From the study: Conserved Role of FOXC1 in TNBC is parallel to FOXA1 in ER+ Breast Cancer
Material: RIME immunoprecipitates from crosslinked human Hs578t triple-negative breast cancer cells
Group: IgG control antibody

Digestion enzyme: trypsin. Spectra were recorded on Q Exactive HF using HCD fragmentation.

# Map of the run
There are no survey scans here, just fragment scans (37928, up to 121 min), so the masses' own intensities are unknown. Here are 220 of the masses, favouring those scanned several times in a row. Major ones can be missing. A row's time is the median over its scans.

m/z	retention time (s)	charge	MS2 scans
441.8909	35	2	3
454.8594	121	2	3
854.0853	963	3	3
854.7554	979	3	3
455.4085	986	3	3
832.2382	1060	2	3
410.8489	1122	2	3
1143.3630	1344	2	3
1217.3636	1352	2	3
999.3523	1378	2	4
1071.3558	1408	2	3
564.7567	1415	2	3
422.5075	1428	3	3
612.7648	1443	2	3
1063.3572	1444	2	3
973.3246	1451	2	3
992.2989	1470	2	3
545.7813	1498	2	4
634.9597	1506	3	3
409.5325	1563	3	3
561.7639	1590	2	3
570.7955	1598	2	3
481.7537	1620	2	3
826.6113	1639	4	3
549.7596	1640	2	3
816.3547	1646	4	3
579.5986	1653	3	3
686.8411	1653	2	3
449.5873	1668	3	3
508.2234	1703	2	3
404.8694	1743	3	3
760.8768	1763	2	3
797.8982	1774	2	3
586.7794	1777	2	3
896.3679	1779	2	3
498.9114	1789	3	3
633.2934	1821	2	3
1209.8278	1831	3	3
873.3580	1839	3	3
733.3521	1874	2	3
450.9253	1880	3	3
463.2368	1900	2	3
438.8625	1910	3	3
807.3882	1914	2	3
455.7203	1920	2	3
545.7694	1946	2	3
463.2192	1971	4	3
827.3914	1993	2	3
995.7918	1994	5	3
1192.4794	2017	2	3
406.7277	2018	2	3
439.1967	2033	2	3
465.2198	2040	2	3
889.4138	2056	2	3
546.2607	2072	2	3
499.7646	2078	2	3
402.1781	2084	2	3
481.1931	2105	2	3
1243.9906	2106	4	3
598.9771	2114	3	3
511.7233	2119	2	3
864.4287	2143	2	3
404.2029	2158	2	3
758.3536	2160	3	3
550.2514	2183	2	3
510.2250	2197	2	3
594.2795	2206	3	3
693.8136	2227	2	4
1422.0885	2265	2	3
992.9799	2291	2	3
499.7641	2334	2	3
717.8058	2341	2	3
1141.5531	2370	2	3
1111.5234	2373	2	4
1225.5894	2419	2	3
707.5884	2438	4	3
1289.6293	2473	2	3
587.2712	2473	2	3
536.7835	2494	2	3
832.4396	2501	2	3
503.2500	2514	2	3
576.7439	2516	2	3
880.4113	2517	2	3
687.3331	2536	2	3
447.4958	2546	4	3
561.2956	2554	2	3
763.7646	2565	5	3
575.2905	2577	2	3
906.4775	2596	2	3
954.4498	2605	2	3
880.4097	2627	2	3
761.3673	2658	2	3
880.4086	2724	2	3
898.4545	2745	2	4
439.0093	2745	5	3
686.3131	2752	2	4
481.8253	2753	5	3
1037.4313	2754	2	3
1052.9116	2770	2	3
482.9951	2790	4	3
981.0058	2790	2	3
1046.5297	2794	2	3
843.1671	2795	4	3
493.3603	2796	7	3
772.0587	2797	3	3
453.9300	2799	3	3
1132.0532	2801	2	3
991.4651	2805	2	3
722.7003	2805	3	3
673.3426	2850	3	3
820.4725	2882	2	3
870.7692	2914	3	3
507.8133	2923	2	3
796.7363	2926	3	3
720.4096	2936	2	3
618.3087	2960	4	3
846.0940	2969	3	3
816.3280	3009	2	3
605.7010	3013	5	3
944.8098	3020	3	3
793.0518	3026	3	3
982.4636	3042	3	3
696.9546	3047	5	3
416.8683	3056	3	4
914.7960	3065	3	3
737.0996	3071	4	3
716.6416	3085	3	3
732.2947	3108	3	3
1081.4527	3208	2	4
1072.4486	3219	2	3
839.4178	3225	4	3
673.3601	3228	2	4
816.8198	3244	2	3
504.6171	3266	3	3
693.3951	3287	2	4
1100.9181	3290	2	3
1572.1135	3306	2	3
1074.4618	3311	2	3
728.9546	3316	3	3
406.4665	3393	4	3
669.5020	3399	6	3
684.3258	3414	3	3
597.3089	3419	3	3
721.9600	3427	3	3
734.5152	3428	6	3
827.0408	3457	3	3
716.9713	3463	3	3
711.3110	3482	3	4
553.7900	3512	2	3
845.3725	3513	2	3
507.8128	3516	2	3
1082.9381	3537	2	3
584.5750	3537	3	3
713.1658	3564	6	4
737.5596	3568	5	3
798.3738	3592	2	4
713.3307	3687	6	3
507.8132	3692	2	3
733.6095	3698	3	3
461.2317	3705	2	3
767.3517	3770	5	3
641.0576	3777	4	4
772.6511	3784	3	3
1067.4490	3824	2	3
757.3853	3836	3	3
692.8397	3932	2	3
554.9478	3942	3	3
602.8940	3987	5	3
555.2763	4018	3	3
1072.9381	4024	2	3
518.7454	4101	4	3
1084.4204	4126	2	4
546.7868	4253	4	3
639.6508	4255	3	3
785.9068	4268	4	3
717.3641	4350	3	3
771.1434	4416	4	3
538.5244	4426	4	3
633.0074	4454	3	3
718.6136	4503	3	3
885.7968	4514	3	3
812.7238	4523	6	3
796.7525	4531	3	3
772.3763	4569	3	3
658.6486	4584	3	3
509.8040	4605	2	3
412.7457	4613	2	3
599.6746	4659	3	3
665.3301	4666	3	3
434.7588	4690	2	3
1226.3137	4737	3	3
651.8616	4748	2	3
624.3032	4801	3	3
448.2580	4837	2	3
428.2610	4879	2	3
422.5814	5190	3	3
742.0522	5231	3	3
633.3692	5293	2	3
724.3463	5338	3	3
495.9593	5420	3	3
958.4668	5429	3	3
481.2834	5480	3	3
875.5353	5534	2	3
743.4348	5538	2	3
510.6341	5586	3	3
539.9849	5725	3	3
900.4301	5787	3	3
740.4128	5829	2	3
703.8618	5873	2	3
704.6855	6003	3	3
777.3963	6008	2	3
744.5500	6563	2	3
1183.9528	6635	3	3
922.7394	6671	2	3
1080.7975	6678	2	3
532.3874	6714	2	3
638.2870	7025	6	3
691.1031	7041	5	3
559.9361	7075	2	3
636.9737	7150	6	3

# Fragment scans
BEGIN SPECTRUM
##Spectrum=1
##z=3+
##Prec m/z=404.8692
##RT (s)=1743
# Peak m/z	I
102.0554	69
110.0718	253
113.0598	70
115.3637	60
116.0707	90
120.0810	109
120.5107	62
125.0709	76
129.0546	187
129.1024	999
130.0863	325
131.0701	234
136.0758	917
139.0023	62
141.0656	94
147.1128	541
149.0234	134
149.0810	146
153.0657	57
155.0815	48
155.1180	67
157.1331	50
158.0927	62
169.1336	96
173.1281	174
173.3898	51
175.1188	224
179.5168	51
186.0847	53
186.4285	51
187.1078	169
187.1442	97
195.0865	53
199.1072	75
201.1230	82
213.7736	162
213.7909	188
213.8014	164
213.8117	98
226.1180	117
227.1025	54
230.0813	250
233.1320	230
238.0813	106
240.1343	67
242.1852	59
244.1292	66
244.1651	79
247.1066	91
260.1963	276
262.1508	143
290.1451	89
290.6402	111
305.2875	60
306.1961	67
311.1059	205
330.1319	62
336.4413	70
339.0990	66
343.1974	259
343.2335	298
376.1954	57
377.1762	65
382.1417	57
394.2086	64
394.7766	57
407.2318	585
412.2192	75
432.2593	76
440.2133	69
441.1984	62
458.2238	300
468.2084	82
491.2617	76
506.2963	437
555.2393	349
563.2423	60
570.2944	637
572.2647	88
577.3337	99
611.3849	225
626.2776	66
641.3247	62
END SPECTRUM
Peak labels:
147.1128: y1 +K
260.1963: y2 +I
407.2318: y3 +M[+15.9949]
570.2944: y4 +Y
244.1292: b2 +KD
343.1974: b3 +V
458.2238: b4 +D
572.2647: b5 +N
129.1024: y1-H2O
130.0863: y1-NH3
242.1852: y2-H2O
343.2335: y3-CH4SO
506.2963: y4-CH4SO
577.3337: y5-CH4SO
226.1180: b2-H2O
227.1025: b2-NH3
440.2133: b4-H2O
441.1984: b4-NH3
555.2393: b5-NH3
626.2776: b6-NH3
330.1319: internal DVD
382.1417: internal AYM[+15.9949]
136.0758: immonium Y
Putative peptide: KDVDNAYM[+15.9949]IK (0.99)
Protein: Keratin, type II cytoskeletal 2 epidermal (KRT2, P35908) (or a close relative), a common contaminant

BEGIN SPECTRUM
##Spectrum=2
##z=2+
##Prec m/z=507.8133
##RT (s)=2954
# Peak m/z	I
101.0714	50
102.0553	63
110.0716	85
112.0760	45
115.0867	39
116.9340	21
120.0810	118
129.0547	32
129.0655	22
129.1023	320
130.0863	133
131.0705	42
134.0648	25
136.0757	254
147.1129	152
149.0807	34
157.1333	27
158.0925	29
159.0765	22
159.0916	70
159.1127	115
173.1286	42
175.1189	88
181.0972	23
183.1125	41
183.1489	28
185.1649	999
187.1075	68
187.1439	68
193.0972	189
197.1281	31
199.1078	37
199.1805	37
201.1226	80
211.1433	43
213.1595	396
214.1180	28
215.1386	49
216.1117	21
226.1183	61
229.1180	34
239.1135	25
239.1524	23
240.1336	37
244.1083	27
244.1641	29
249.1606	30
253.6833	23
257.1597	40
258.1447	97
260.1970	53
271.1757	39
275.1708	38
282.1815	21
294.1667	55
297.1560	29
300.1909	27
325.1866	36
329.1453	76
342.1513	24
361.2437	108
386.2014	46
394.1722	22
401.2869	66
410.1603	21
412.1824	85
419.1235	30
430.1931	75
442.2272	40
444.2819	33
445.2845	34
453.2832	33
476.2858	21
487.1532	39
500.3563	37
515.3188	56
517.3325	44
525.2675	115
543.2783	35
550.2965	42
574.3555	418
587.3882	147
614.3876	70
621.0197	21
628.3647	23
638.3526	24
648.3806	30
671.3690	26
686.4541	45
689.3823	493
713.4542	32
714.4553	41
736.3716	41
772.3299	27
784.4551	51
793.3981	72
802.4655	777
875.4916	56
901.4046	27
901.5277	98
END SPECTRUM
Peak labels:
147.1129: y1 +K
260.1970: y2 +I
517.3325: y4 +KE
574.3555: y5 +G
689.3823: y6 +D
802.4655: y7 +L
213.1595: b2 +VL
129.1023: y1-H2O
130.0863: y1-NH3
671.3690: y6-H2O
784.4551: y7-H2O
185.1649: a2
201.1226: internal LD-CO
229.1180: internal LD
240.1336: internal KE-H2O
258.1447: internal KE
430.1931: internal DGKE
102.0553: immonium E
Putative peptide: VLLDGKEIK (0.99)
Protein: ATP-dependent translocase ABCB1 (ABCB1, P08183)

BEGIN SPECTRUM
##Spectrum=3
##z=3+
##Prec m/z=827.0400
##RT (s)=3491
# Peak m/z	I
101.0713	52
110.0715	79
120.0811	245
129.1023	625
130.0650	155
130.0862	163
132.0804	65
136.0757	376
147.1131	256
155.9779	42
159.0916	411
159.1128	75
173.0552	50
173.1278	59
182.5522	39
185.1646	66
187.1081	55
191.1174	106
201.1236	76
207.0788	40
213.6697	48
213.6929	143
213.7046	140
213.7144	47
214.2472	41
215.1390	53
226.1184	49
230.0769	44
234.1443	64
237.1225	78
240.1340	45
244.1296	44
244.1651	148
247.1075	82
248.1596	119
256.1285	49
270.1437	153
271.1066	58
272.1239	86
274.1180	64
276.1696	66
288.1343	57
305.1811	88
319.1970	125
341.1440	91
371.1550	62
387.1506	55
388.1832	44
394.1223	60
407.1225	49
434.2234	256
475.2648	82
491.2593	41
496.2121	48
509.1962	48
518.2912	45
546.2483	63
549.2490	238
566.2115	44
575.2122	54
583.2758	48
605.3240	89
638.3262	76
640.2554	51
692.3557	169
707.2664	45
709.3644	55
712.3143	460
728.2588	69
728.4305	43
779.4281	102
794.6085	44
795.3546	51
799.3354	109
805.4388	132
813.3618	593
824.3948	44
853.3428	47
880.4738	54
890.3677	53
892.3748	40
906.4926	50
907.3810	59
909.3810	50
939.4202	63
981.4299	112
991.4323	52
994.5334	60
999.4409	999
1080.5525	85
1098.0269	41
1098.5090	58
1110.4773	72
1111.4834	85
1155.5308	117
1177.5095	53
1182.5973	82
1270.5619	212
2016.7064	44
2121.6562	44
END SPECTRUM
Peak labels:
147.1131: y1 +K
248.1596: y2 +T
319.1970: y3 +A
434.2234: y4 +D
549.2490: y5 +D
712.3143: y6 +Y
813.3618: y7 +T
999.4409: y8 +W
1098.5090: y9 +V
1155.5308: y10 +G
1270.5619: y11 +D
475.2648: b4
638.3262: b5 +Y
709.3644: b6 +A
824.3948: b7 +N[+0.9840]
939.4202: b8 +D
1110.4773: b10 +NG
129.1023: y1-H2O
130.0862: y1-NH3
795.3546: y7-H2O
981.4299: y8-H2O
191.1174: a2
173.0552: internal DG
230.0769: internal DN
272.1239: internal GVD
276.1696: internal FK
288.1343: internal WT
394.1223: internal YDD
491.2593: internal KQYA
101.0713: immonium Q
120.0811: immonium F
136.0757: immonium Y
159.0916: immonium W
1111.4834: b10 M+1
Putative peptide: AFKQYAN[+0.9840]DNGVDGVWTYDDATK (0.95)
Protein: Immunoglobulin G-binding protein G (spg, P06654, Streptococcus sp.), a common contaminant

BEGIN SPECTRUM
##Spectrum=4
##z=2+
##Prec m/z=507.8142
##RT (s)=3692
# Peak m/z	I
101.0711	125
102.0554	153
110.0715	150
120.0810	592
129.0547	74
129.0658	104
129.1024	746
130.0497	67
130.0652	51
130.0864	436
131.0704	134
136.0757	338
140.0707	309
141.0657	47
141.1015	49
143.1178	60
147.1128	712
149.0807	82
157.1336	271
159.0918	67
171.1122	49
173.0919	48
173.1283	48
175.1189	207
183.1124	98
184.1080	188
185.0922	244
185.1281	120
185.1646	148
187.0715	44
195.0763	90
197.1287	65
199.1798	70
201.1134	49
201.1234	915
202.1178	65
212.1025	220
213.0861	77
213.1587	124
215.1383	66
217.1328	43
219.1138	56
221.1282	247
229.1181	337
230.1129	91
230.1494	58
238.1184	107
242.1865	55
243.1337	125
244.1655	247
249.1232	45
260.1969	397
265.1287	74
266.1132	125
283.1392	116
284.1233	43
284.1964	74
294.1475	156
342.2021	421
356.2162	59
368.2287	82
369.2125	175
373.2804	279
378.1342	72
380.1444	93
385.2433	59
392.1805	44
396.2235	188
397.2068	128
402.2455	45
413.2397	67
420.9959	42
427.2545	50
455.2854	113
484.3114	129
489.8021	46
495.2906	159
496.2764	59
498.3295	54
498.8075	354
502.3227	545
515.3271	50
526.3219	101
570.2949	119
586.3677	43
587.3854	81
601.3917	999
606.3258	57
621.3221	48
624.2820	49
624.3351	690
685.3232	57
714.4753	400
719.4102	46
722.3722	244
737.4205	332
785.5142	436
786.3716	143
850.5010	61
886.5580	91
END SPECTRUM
Peak labels:
147.1128: y1 +K
260.1969: y2 +L
373.2804: y3 +L
502.3227: y4 +E
601.3917: y5 +V
714.4753: y6 +L
785.5142: y7 +A
886.5580: y8 +T
230.1129: b2 +QT
129.1024: y1-H2O
130.0864: y1-NH3
242.1865: y2-H2O
484.3114: y4-H2O
212.1025: b2-H2O
213.0861: b2-NH3
283.1392: b3-H2O
284.1233: b3-NH3
396.2235: b4-H2O
397.2068: b4-NH3
495.2906: b5-H2O
496.2764: b5-NH3
624.3351: b6-H2O
737.4205: b7-H2O
850.5010: b8-H2O
101.0711: a1
202.1178: a2
498.8075: p-H2O 2+
157.1336: internal AL-CO
173.0919: internal TA
185.1281: internal AL
185.1646: internal LV-CO
201.1234: internal VE-CO
213.1587: internal LV
215.1383: internal EL-CO
229.1181: internal VE
243.1337: internal EL
284.1964: internal ALV
342.2021: internal LVE
356.2162: internal ELL
385.2433: internal TALV
413.2397: internal ALVE
455.2854: internal LVEL
102.0554: immonium E
Putative peptide: QTALVELLK (0.99)
Protein: Albumin (ALB, P02769, Bos taurus), a common contaminant

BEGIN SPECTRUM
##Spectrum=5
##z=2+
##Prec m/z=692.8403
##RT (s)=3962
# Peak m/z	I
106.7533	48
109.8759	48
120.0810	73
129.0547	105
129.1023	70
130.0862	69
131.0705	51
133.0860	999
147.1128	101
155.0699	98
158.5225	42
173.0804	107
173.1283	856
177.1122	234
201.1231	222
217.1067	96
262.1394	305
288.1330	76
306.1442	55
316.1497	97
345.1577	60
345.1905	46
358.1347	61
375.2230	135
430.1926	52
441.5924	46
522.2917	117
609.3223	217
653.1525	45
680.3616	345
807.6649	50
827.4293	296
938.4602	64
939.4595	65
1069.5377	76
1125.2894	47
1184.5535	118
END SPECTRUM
Peak labels:
147.1128: y1 +K
262.1394: y2 +D
375.2230: y3 +I
522.2917: y4 +F
609.3223: y5 +S
680.3616: y6 +A
827.4293: y7 +F
1069.5377: y9 +NQ
1184.5535: y10 +N[+0.9840]
201.1231: b2 +SL
316.1497: b3 +N[+0.9840]
430.1926: b4 +N
129.1023: y1-H2O
130.0862: y1-NH3
938.4602: y8-NH3
173.1283: a2
288.1330: internal FAS-H2O
306.1442: internal FAS
358.1347: internal N[+0.9840]NQ
120.0810: immonium F
939.4595: y8-NH3 M+1
Putative peptide: SLN[+0.9840]NQFASFIDK (0.98)
Protein: Keratin, type II cytoskeletal 1 (KRT1, P04264) (or a close relative), a common contaminant

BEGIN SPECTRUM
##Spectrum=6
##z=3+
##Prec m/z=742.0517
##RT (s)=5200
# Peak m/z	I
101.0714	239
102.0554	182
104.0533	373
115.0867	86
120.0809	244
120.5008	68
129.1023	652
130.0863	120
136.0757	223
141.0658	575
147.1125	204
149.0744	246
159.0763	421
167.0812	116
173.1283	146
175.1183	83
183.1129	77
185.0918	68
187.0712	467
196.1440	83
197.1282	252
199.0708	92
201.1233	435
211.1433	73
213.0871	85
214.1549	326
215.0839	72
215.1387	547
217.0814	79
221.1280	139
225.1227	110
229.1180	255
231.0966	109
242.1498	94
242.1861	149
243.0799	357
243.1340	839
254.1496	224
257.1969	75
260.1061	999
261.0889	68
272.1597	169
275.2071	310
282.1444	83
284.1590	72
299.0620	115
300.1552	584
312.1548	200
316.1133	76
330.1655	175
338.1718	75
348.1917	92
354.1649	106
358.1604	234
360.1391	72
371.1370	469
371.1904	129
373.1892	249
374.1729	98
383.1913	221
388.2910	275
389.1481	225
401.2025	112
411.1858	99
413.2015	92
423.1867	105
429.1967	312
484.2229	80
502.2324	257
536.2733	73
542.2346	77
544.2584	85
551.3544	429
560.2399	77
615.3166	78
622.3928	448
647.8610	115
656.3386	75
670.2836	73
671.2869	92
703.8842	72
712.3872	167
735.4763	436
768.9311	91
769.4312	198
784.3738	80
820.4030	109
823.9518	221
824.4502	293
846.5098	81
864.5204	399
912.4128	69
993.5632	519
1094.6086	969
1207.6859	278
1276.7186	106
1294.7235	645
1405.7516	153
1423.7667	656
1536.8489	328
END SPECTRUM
Peak labels:
147.1125: y1 +K
275.2071: y2 +K
388.2910: y3 +L
551.3544: y4 +Y
622.3928: y5 +A
735.4763: y6 +L
864.5204: y7 +E
993.5632: y8 +E
1094.6086: y9 +T
1207.6859: y10 +L
1294.7235: y11 +S
647.8610: y11 2+
1423.7667: y12 +E
712.3872: y12 2+
1536.8489: y13 +I
768.9311: y13 2+
187.0712: b2 +AD
300.1552: b3 +L
429.1967: b4 +E
560.2399: b5 +M
129.1023: y1-H2O
130.0863: y1-NH3
257.1969: y2-H2O
846.5098: y7-H2O
1276.7186: y11-H2O
1405.7516: y12-H2O
823.9518: y14-H2O 2+
824.4502: y14-NH3 2+
282.1444: b3-H2O
411.1858: b4-H2O
670.2836: b6-H2O
912.4128: b8-H2O
159.0763: a2
272.1597: a3
401.2025: a4
173.1283: internal SL-CO
183.1129: internal SL-H2O
197.1282: internal LT-H2O
199.0708: internal ES-H2O
201.1233: internal SL
213.0871: internal TE-H2O
214.1549: internal QI-CO
215.1387: internal LT
217.0814: internal ES
225.1227: internal LE-H2O
229.1180: internal DL
231.0966: internal TE
242.1498: internal QI
242.1861: internal LK
243.0799: internal EM-H2O
243.1340: internal LE
260.1061: internal MQ
261.0889: internal EM
312.1548: internal IES-H2O
330.1655: internal IES
348.1917: internal LAY
358.1604: internal DLE
360.1391: internal TEE
371.1370: internal EMQ-H2O
371.1904: internal QIE
373.1892: internal MQI
374.1729: internal LEM
389.1481: internal EMQ
502.2324: internal LEMQ
101.0714: immonium Q
102.0554: immonium E
104.0533: immonium M
136.0757: immonium Y
Putative peptide: ADLEMQIESLTEELAYLKK (0.99)
Protein: Keratin, type I cytoskeletal 10 (KRT10, P13645) (or a close relative), a common contaminant

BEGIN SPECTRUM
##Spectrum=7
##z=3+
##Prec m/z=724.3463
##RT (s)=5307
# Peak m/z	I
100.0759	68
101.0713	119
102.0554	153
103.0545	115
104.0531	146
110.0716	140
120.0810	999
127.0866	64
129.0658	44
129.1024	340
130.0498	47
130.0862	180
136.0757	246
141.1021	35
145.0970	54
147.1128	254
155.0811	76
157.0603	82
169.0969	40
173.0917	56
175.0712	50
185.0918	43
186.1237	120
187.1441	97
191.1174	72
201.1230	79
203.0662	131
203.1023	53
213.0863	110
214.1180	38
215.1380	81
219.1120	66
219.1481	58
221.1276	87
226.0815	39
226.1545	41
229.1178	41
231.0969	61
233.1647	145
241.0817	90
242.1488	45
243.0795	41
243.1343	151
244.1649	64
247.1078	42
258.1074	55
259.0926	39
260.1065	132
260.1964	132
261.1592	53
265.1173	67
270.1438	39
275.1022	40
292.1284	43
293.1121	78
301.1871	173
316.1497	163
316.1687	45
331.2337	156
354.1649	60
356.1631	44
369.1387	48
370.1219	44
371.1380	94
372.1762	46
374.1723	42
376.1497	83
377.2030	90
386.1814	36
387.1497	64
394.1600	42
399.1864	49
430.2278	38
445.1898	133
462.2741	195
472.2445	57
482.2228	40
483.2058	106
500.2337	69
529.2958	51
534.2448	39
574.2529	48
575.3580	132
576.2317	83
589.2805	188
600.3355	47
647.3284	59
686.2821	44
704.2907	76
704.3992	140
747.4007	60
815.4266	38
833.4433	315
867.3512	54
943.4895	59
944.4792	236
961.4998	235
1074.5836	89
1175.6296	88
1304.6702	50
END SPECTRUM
Peak labels:
147.1128: y1 +K
260.1964: y2 +L
331.2337: y3 +A
462.2741: y4 +M
575.3580: y5 +L
704.3992: y6 +E
833.4433: y7 +E
961.4998: y8 +Q
1074.5836: y9 +L
1175.6296: y10 +T
1304.6702: y11 +E
203.0662: b2 +SD
316.1497: b3 +L
445.1898: b4 +E
576.2317: b5 +M
704.2907: b6 +Q
867.3512: b7 +Y
129.1024: y1-H2O
130.0862: y1-NH3
815.4266: y7-H2O
943.4895: y8-H2O
944.4792: y8-NH3
472.2445: y8-H2O 2+
686.2821: b6-H2O
175.0712: a2
316.1687: internal LMA
354.1649: internal EEL-H2O
356.1631: internal LEM-H2O
369.1387: internal QEE-H2O
372.1762: internal EEL
374.1723: internal LEM
376.1497: internal YET-H2O
387.1497: internal QEE
394.1600: internal YET
500.2337: internal LQEE
101.0713: immonium Q
102.0554: immonium E
104.0531: immonium M
136.0757: immonium Y
Putative peptide: SDLEMQYETLQEELMALK (0.99)
Protein: Keratin, type I cytoskeletal 9 (KRT9, P35527) (or a close relative), a common contaminant

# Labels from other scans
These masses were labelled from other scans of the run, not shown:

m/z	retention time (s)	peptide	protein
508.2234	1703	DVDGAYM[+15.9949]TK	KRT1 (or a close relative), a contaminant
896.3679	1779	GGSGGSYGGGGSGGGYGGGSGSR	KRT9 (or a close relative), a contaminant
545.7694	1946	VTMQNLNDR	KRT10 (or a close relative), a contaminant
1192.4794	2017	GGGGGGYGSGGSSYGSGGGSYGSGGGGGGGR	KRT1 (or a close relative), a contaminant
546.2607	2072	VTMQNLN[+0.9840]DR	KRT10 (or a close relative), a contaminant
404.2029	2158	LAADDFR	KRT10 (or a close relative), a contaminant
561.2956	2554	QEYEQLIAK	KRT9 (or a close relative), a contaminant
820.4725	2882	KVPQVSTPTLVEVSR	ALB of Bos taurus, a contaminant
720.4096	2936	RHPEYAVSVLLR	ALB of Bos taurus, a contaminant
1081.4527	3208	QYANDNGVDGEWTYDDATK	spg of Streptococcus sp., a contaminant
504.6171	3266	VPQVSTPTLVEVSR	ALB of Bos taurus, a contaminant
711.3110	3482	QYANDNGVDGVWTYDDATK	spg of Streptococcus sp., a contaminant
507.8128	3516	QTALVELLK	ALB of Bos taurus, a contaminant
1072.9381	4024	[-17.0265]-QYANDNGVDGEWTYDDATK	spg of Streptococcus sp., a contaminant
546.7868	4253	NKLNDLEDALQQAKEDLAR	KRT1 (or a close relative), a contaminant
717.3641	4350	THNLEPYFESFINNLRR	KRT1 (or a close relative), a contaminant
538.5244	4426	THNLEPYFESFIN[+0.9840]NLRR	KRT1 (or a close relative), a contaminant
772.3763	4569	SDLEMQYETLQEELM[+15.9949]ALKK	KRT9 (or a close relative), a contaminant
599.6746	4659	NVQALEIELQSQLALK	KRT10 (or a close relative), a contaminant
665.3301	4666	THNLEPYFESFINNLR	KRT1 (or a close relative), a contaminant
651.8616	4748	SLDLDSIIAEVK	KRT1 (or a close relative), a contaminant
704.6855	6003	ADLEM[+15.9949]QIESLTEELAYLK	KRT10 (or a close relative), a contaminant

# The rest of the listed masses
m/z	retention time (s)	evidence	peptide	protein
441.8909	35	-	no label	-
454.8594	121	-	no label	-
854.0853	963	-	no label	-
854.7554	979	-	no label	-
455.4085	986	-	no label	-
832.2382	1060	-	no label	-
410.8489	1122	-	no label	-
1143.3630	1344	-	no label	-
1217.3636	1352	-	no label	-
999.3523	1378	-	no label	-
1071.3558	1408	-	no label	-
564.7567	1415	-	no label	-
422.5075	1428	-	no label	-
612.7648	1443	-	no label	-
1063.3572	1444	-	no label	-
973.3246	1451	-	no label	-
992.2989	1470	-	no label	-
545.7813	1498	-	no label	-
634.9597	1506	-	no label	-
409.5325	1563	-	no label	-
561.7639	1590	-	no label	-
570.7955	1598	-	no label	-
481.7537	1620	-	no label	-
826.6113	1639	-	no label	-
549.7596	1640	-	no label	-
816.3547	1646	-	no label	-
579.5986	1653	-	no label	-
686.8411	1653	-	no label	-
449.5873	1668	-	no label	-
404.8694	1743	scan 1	KDVDNAYM[+15.9949]IK	KRT2 (or a close relative), a contaminant
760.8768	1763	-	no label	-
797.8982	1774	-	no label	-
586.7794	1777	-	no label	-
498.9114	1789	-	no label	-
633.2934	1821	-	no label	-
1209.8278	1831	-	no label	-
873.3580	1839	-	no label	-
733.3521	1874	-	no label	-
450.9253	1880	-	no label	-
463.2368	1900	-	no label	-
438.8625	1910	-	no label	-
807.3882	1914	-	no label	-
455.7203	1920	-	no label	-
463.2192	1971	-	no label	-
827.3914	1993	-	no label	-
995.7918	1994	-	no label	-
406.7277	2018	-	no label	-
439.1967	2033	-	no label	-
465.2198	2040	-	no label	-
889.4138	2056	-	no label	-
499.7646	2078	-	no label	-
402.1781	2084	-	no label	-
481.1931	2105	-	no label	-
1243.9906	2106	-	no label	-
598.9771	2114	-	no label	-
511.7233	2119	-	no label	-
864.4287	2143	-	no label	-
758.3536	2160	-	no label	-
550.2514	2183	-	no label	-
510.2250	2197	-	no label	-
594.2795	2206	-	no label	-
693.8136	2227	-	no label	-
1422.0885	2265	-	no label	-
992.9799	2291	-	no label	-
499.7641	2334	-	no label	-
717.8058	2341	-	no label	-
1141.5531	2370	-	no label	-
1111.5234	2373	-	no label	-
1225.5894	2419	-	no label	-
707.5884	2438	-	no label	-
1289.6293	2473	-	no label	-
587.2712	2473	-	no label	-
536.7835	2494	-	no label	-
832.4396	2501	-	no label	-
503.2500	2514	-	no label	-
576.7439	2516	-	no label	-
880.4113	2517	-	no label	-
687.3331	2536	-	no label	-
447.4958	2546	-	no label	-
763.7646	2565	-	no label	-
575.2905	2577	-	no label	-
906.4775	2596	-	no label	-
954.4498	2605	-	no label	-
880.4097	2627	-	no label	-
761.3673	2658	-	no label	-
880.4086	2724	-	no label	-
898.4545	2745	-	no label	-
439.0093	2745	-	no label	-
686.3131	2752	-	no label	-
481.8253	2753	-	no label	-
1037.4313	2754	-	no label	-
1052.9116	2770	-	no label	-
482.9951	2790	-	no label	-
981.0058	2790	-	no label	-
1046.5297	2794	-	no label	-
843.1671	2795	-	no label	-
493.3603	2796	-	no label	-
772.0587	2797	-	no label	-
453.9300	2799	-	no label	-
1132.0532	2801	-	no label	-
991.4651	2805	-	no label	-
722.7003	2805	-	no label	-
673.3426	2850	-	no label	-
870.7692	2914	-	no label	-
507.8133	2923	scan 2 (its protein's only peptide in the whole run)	VLLDGKEIK	ABCB1 (rests on one peptide)
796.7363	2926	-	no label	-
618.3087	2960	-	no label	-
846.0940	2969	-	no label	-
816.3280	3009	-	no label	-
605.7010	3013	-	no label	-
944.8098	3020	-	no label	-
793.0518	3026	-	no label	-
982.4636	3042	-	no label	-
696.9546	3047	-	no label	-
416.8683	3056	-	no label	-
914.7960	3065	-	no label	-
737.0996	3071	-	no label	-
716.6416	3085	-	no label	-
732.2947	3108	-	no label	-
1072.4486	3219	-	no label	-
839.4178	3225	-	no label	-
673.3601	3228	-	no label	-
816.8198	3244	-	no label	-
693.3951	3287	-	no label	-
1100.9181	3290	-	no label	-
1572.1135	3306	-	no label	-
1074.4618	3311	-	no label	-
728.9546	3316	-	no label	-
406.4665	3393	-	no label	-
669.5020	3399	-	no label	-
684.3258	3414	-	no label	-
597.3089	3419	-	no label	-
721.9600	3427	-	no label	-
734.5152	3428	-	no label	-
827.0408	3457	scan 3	AFKQYAN[+0.9840]DNGVDGVWTYDDATK	spg of Streptococcus sp., a contaminant
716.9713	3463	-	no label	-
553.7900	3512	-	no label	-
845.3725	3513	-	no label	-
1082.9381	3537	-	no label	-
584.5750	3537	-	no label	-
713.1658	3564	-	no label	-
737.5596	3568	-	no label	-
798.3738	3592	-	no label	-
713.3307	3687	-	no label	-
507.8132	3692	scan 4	QTALVELLK	ALB of Bos taurus, a contaminant
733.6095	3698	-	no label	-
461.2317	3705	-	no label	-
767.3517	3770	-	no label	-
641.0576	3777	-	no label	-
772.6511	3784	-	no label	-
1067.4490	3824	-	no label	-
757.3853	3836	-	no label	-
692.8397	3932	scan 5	SLN[+0.9840]NQFASFIDK	KRT1 (or a close relative), a contaminant
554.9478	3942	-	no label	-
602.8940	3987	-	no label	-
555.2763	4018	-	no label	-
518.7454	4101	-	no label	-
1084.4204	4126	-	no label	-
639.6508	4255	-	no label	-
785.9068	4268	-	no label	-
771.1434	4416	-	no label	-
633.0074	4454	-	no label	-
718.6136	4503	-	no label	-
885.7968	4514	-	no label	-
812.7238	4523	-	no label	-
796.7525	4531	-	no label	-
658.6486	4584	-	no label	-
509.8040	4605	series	probably a PEG-type polymer or detergent, one of a series with steps of C2H4O	-
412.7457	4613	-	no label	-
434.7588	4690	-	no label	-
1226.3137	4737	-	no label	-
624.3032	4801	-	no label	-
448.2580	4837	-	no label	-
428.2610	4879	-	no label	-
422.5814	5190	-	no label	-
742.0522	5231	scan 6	ADLEMQIESLTEELAYLKK	KRT10 (or a close relative), a contaminant
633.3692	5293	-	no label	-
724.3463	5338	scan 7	SDLEMQYETLQEELMALK	KRT9 (or a close relative), a contaminant
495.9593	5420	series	probably a PEG-type polymer or detergent, one of a series with steps of C2H4O	-
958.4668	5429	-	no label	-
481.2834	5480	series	probably a PEG-type polymer or detergent, one of a series with steps of C2H4O	-
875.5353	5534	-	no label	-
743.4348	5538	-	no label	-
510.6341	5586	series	probably a PEG-type polymer or detergent, one of a series with steps of C2H4O	-
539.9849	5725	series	probably a PEG-type polymer or detergent, one of a series with steps of C2H4O	-
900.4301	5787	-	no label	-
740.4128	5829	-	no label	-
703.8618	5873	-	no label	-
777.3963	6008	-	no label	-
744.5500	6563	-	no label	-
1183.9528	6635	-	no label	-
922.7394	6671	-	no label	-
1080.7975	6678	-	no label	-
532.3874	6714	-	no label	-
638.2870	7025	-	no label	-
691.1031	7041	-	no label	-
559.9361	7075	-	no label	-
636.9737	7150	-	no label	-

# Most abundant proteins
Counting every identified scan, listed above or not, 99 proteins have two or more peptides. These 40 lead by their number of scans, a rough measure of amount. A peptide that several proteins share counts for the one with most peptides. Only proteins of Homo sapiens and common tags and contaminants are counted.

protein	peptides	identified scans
Albumin (ALB, P02769, Bos taurus), a common contaminant	33	541
Immunoglobulin G-binding protein G (spg, P06654, Streptococcus sp.), a common contaminant	25	259
Keratin, type I cytoskeletal 9 (KRT9, P35527), a common contaminant	39	216
Keratin, type II cytoskeletal 1 (KRT1, P04264), a common contaminant	45	199
Keratin, type I cytoskeletal 10 (KRT10, P13645), a common contaminant	31	112
Keratin, type II cytoskeletal 2 epidermal (KRT2, P35908), a common contaminant	36	106
Vimentin (VIM, P08670)	25	43
Keratin, type I cytoskeletal 14 (KRT14, P02533), a common contaminant	20	39
Desmoplakin (DSP, P15924)	28	36
Keratin, type II cytoskeletal 5 (KRT5, P13647), a common contaminant	18	32
Keratin, type I cytoskeletal 16 (KRT16, P08779), a common contaminant	16	30
Transthyretin (TTR, O46375, Bos taurus), a common contaminant	9	22
Junction plakoglobin (JUP, P14923)	16	20
Desmoglein-1 (DSG1, Q02413), a common contaminant	14	18
Ceruloplasmin (CP, P00450)	7	18
Actin, cytoplasmic 2 (ACTG1, P63261) (or a close relative)	11	16
Keratin, type II cytoskeletal 6A (KRT6A, P02538), a common contaminant	9	16
Keratin, type II cytoskeletal 4 (KRT4, P19013), a common contaminant	10	10
Keratin, type II cytoskeletal 78 (KRT78, Q8N1N4), a common contaminant	9	10
Histone H4 (H4C1, P62805)	5	9
Keratin, type I cytoskeletal 13 (KRT13, P13646), a common contaminant	8	8
Heat shock cognate 71 kDa protein (HSPA8, P11142)	7	8
Heterogeneous nuclear ribonucleoprotein A1 (HNRNPA1, P09651)	7	8
Keratin, type II cytoskeletal 1b (KRT77, Q7Z794), a common contaminant	7	8
Hornerin (HRNR, Q86YZ3), a common contaminant	5	7
Vitamin D-binding protein (GC, Q3MHN5, Bos taurus), a common contaminant	5	7
Desmocollin-1 (DSC1, Q08554), a common contaminant	4	7
Trypsin (P00761, Sus scrofa), a common contaminant	2	7
Peroxiredoxin-1 (PRDX1, Q06830)	6	6
Apolipoprotein A-I (APOA1, P15497, Bos taurus), a common contaminant	6	6
Glyceraldehyde-3-phosphate dehydrogenase (GAPDH, P04406)	5	6
Heterogeneous nuclear ribonucleoproteins A2/B1 (HNRNPA2B1, P22626)	5	6
Small ribosomal subunit protein eS8 (RPS8, P62241)	5	6
Immunoglobulin kappa constant (IGKC, P01834) (or a close relative)	3	6
Histone H1.4 (H1-4, P10412) (or a close relative)	5	5
Filamin-A (FLNA, P21333)	5	5
Keratin, type I cytoskeletal 17 (KRT17, Q04695), a common contaminant	5	5
Myosin-9 (MYH9, P35579)	5	5
Fibronectin (FN1, P02751)	5	5
Arginase-1 (ARG1, P05089)	5	5